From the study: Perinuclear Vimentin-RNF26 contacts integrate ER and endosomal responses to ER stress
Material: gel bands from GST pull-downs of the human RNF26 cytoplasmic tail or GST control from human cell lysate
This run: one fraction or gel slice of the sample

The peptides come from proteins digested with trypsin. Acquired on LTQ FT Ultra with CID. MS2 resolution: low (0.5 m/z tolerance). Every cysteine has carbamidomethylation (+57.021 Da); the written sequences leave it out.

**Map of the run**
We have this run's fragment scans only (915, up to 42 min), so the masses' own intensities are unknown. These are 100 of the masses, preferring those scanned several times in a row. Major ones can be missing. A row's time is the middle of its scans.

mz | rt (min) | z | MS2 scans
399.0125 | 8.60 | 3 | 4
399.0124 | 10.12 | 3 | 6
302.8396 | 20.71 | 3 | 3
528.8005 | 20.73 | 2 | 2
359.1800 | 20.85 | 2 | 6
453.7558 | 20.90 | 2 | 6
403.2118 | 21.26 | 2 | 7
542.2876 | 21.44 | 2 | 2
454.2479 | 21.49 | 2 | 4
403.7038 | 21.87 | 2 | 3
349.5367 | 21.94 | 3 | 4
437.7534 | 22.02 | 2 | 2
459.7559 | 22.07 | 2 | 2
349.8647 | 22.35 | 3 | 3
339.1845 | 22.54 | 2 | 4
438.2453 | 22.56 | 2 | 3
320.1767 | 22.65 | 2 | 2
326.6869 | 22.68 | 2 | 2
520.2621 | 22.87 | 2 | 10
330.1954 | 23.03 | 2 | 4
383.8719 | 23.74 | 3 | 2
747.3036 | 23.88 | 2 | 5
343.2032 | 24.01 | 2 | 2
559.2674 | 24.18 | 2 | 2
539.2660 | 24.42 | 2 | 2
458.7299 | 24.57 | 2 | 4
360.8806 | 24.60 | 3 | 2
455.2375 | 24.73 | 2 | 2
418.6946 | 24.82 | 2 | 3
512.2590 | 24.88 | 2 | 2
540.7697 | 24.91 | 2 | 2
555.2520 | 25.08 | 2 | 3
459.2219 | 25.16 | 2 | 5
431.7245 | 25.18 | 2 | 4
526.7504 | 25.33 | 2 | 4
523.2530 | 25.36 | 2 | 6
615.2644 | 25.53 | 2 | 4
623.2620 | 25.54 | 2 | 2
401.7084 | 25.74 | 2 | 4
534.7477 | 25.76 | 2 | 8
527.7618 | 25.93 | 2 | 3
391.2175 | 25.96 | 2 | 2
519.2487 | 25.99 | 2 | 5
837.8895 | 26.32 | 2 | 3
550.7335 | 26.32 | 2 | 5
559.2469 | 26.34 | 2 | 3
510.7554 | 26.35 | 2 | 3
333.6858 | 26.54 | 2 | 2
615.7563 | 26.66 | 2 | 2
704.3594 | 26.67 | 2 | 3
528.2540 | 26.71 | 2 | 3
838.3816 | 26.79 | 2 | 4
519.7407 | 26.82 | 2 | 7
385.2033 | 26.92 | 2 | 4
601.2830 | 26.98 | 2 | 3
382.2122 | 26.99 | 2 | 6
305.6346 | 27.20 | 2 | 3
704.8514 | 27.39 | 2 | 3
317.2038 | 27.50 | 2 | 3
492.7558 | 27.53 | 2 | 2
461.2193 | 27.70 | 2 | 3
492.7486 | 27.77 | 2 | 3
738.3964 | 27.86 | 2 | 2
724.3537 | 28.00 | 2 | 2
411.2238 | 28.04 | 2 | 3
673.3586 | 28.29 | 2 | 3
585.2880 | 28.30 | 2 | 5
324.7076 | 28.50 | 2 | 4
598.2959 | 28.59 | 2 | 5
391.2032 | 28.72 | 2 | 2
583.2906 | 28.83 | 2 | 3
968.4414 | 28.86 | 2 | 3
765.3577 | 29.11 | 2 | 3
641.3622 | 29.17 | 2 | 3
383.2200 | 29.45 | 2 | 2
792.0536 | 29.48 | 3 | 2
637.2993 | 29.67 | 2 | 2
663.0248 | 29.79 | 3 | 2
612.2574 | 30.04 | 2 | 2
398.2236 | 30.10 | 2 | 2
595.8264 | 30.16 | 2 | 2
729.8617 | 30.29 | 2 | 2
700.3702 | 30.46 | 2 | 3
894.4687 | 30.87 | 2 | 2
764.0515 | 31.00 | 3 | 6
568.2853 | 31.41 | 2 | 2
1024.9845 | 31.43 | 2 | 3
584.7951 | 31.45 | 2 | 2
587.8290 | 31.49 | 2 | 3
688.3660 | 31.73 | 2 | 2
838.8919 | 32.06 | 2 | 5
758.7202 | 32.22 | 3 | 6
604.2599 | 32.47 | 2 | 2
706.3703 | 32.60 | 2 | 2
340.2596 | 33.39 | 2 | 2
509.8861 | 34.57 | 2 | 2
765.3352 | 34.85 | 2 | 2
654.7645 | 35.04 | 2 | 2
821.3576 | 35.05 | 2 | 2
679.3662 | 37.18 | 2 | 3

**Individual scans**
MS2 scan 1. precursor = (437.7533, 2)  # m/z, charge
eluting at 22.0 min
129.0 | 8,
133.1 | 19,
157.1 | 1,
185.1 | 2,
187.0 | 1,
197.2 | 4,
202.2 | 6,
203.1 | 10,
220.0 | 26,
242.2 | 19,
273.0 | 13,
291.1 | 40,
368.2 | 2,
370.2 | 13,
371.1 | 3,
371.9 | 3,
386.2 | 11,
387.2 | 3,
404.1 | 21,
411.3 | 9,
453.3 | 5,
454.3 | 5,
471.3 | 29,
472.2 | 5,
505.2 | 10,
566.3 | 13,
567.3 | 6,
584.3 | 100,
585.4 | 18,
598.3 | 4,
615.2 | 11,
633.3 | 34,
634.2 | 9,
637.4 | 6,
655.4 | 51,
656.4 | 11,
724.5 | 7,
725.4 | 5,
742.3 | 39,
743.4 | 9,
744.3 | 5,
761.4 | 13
Suggested sequence: IKQTIASN
Confidence in the match: firm
From: Serine protease 1 (PRSS1, P00760, Bos taurus), a common contaminant
Ions assigned:
ion	m/z
y1	133.1
y2-18	202.2
y2-17	203.1
y2	220.0
b2	242.2
y3	291.1
b3	370.2
b3 isotope	371.1
y4-18	386.2
y4	404.1
b4-18	453.3
b4-17	454.3
b4	471.3
b4 isotope	472.2
y5	505.2
b5-18	566.3
b5	584.3
b5 isotope	585.4
y6-18	615.2
y6	633.3
y6 isotope	634.2
b6-18	637.4
b6	655.4
b6 isotope	656.4
b7-18	724.5
b7	742.3
y7	761.4

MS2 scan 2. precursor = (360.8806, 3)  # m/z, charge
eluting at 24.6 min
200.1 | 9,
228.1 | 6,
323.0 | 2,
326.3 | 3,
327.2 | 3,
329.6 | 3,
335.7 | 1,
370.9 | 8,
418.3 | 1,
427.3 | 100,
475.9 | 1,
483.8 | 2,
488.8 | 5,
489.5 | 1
Suggested sequence: NLLSPQRPR
Confidence in the match: firm
From: E3 ubiquitin-protein ligase RNF31 (RNF31, Q96EP0)
Ions assigned:
ion	m/z
a2	200.1
b2	228.1
y6^2+	370.9
y7^2+	427.3
y8^2+	483.8

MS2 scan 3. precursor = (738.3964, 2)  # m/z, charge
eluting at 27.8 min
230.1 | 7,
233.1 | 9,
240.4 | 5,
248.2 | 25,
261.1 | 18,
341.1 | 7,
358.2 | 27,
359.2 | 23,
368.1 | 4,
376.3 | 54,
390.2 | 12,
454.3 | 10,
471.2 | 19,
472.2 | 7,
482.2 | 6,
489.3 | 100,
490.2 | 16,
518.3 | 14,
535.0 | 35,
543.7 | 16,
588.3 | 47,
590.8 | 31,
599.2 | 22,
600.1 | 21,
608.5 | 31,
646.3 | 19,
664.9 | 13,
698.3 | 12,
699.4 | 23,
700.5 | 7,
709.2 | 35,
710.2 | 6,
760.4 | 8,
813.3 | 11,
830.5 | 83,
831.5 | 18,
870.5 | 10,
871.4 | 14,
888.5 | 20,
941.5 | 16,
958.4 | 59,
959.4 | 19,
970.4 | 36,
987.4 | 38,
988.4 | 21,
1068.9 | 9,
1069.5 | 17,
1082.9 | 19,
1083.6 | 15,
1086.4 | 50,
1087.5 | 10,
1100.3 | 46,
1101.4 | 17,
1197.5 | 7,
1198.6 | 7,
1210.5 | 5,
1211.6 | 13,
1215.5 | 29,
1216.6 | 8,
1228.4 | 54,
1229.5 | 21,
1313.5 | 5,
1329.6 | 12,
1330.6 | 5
Suggested sequence: FLEQQNQVLQTK
Confidence in the match: firm
From: Keratin, type II cytoskeletal 1 (KRT1, P04264) (or a close relative), a common contaminant
Ions assigned:
ion	m/z
y2-18	230.1
a2	233.1
y2	248.2
b2	261.1
y3-18	358.2
y3	376.3
b3	390.2
y4	489.3
b4	518.3
y9^2+	543.7
y5	588.3
y10^2+	608.5
b5	646.3
y11^2+	664.9
y6-18	698.3
y6-17	699.4
y6-17 isotope	700.5
b6	760.4
y7-17	813.3
y7	830.5
y7 isotope	831.5
b7-17	871.4
b7	888.5
y8-17	941.5
y8	958.4
y8 isotope	959.4
b8-17	970.4
b8	987.4
b8 isotope	988.4
y9-17	1069.5
b9-17	1083.6
y9	1086.4
y9 isotope	1087.5
b9	1100.3
b9 isotope	1101.4
y10-18	1197.5
b10-18	1210.5
b10-17	1211.6
y10	1215.5
y10 isotope	1216.6
b10	1228.4
b10 isotope	1229.5
b11	1329.6
b11 isotope	1330.6

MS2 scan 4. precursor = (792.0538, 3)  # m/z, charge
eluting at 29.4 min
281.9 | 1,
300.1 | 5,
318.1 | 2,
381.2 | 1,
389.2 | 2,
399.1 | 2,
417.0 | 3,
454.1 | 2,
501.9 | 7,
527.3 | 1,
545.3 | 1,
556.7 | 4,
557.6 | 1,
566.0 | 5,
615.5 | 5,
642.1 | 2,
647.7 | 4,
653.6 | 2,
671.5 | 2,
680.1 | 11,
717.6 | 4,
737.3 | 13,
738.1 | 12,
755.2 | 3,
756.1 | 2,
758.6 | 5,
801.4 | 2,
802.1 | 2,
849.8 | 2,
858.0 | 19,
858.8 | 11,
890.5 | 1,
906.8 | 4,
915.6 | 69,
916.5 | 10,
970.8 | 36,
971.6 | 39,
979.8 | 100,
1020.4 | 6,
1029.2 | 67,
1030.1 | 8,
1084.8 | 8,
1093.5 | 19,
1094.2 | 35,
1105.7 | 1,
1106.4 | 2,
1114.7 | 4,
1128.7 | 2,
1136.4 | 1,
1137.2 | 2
Suggested sequence: TSEVQDLQDEVQRENTNLQK
Confidence in the match: firm
From: Epidermal growth factor receptor substrate 15 (EPS15, P42566)
Ions assigned:
ion	m/z
b3-18	300.1
b3	318.1
b4	417.0
y8^2+	501.9
y9^2+	566.0
y10^2+	615.5
y11^2+	680.1
y6	717.6
y12^2+	737.3
y19^3+	758.6
y13^2+	801.4
y14^2+	858.0
y15^2+	915.6
y16^2+	979.8
y17^2+	1029.2
y18^2+	1093.5
b19^2+	1114.7
y19^2+	1137.2

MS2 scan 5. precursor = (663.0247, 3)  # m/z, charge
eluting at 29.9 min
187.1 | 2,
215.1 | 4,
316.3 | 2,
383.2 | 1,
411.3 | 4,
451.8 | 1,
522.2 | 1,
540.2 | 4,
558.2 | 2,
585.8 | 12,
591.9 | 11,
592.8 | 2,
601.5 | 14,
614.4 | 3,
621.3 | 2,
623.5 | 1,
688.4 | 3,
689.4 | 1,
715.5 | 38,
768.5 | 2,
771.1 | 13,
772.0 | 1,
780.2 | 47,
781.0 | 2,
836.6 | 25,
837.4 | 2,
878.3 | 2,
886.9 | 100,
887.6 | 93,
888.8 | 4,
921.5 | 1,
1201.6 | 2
Suggested sequence: TITLEVEPSDTIENVKAK
Confidence in the match: good
From: Ubiquitin-ribosomal protein eL40 fusion protein (UBA52, P62987) (or a close relative)
Ions assigned:
ion	m/z
a2	187.1
b2	215.1
b3	316.3
b4-18	411.3
y16-18^3+ or b11-17^2+	585.8
y16^3+	591.9
y11^2+	601.5
y6	688.4
y6 isotope	689.4
y13^2+	715.5
y14-18^2+	771.1
y14^2+	780.2
y15^2+	836.6
y16^2+	886.9
y11	1201.6

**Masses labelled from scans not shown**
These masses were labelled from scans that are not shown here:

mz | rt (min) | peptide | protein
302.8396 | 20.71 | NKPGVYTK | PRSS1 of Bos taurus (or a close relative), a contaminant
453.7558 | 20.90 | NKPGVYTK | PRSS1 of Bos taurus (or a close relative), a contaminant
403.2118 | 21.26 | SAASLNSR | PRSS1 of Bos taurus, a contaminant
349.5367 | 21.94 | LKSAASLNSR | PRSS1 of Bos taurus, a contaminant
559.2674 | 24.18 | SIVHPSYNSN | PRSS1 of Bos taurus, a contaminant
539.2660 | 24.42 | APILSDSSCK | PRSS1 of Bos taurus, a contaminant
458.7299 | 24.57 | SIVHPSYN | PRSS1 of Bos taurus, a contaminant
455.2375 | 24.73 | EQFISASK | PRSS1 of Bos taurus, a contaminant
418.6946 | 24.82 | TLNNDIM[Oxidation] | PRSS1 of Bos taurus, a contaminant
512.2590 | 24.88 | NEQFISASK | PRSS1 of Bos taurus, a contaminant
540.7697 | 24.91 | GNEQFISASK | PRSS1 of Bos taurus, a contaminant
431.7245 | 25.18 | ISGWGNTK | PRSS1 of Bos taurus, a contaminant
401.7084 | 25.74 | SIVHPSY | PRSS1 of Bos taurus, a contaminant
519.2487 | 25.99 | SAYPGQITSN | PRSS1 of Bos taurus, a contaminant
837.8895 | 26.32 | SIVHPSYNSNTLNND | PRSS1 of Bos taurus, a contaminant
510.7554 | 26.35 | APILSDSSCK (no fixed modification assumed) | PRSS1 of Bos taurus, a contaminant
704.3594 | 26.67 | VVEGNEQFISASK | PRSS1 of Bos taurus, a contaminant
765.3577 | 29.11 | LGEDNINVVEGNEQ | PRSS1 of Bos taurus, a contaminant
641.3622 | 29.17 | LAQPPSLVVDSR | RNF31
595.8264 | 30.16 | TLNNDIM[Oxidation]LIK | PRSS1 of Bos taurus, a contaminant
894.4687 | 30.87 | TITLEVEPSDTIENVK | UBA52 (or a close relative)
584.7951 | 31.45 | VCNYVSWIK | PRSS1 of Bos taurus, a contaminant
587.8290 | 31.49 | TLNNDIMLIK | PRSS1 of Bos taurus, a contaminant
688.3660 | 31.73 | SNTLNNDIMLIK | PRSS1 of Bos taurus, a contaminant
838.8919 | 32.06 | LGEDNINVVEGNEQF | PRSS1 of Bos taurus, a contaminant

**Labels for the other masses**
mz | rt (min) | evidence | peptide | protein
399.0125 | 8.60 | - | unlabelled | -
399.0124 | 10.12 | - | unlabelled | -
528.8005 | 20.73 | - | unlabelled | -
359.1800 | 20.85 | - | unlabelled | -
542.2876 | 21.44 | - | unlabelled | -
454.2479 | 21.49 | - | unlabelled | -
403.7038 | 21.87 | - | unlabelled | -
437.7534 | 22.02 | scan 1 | IKQTIASN | PRSS1 of Bos taurus, a contaminant
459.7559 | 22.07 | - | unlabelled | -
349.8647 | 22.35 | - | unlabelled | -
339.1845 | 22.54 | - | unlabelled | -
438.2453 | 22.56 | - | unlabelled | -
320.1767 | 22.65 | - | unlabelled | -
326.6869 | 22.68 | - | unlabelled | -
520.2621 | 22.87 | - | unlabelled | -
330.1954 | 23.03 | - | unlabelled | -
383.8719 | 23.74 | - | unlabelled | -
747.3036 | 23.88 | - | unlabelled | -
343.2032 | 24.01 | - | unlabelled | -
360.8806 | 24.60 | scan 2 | NLLSPQRPR | RNF31
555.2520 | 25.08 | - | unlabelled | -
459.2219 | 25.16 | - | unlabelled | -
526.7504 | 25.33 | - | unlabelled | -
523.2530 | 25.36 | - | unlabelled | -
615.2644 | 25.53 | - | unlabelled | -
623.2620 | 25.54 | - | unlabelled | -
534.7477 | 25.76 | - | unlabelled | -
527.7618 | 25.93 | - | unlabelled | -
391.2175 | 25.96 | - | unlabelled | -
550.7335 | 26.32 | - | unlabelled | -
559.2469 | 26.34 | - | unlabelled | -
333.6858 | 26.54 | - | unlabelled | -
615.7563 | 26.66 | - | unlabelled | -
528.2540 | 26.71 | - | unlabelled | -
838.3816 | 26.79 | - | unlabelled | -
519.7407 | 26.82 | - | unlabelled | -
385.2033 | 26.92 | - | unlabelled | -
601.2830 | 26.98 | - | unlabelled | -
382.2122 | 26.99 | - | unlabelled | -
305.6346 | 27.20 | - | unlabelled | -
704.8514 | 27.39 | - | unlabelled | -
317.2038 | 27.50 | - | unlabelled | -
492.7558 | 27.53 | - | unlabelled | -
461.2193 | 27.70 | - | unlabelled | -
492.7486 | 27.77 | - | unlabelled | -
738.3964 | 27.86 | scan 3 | FLEQQNQVLQTK | KRT1 (or a close relative), a contaminant
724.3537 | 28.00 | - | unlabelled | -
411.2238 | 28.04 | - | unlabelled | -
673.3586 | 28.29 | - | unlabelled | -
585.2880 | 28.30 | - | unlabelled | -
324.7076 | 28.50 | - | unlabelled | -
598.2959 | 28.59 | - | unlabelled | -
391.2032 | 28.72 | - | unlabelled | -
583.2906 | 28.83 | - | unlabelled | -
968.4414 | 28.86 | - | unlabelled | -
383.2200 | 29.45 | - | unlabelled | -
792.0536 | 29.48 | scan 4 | TSEVQDLQDEVQRENTNLQK | EPS15
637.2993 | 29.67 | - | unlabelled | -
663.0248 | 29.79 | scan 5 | TITLEVEPSDTIENVKAK | UBA52 (or a close relative)
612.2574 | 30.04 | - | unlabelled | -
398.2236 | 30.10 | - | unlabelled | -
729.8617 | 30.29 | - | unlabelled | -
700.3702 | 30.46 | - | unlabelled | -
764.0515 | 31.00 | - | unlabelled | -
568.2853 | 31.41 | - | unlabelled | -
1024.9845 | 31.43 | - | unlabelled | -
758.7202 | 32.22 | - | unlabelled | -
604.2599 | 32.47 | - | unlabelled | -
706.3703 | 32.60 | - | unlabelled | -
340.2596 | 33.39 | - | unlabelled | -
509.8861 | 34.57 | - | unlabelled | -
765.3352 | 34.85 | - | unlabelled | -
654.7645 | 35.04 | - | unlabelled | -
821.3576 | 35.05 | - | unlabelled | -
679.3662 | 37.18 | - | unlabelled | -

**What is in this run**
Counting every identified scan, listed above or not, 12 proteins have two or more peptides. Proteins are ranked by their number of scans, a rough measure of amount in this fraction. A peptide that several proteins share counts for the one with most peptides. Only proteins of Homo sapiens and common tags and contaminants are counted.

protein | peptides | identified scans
Serine protease 1 (PRSS1, P00760, Bos taurus), a common contaminant | 49 | 153
Ubiquitin-ribosomal protein eL40 fusion protein (UBA52, P62987) (or a close relative) | 7 | 44
E3 ubiquitin-protein ligase RNF31 (RNF31, Q96EP0) | 26 | 36
Calpain-15 (CAPN15, O75808) | 13 | 18
Glutathione S-transferase class-mu 26 kDa isozyme (P08515, Schistosoma japonicum) | 12 | 15
Keratin, type II cytoskeletal 1 (KRT1, P04264), a common contaminant | 8 | 9
Epidermal growth factor receptor substrate 15 (EPS15, P42566) | 5 | 7
Protein mono-ADP-ribosyltransferase PARP10 (PARP10, Q53GL7) | 6 | 6
E3 ubiquitin-protein ligase RNF26 (RNF26, Q9BY78) | 4 | 5
Keratin, type I cytoskeletal 9 (KRT9, P35527), a common contaminant | 3 | 3
Glutathione S-transferase P (GSTP1, P09211) | 3 | 3
Carbonyl reductase [NADPH] 1 (CBR1, P16152) | 2 | 2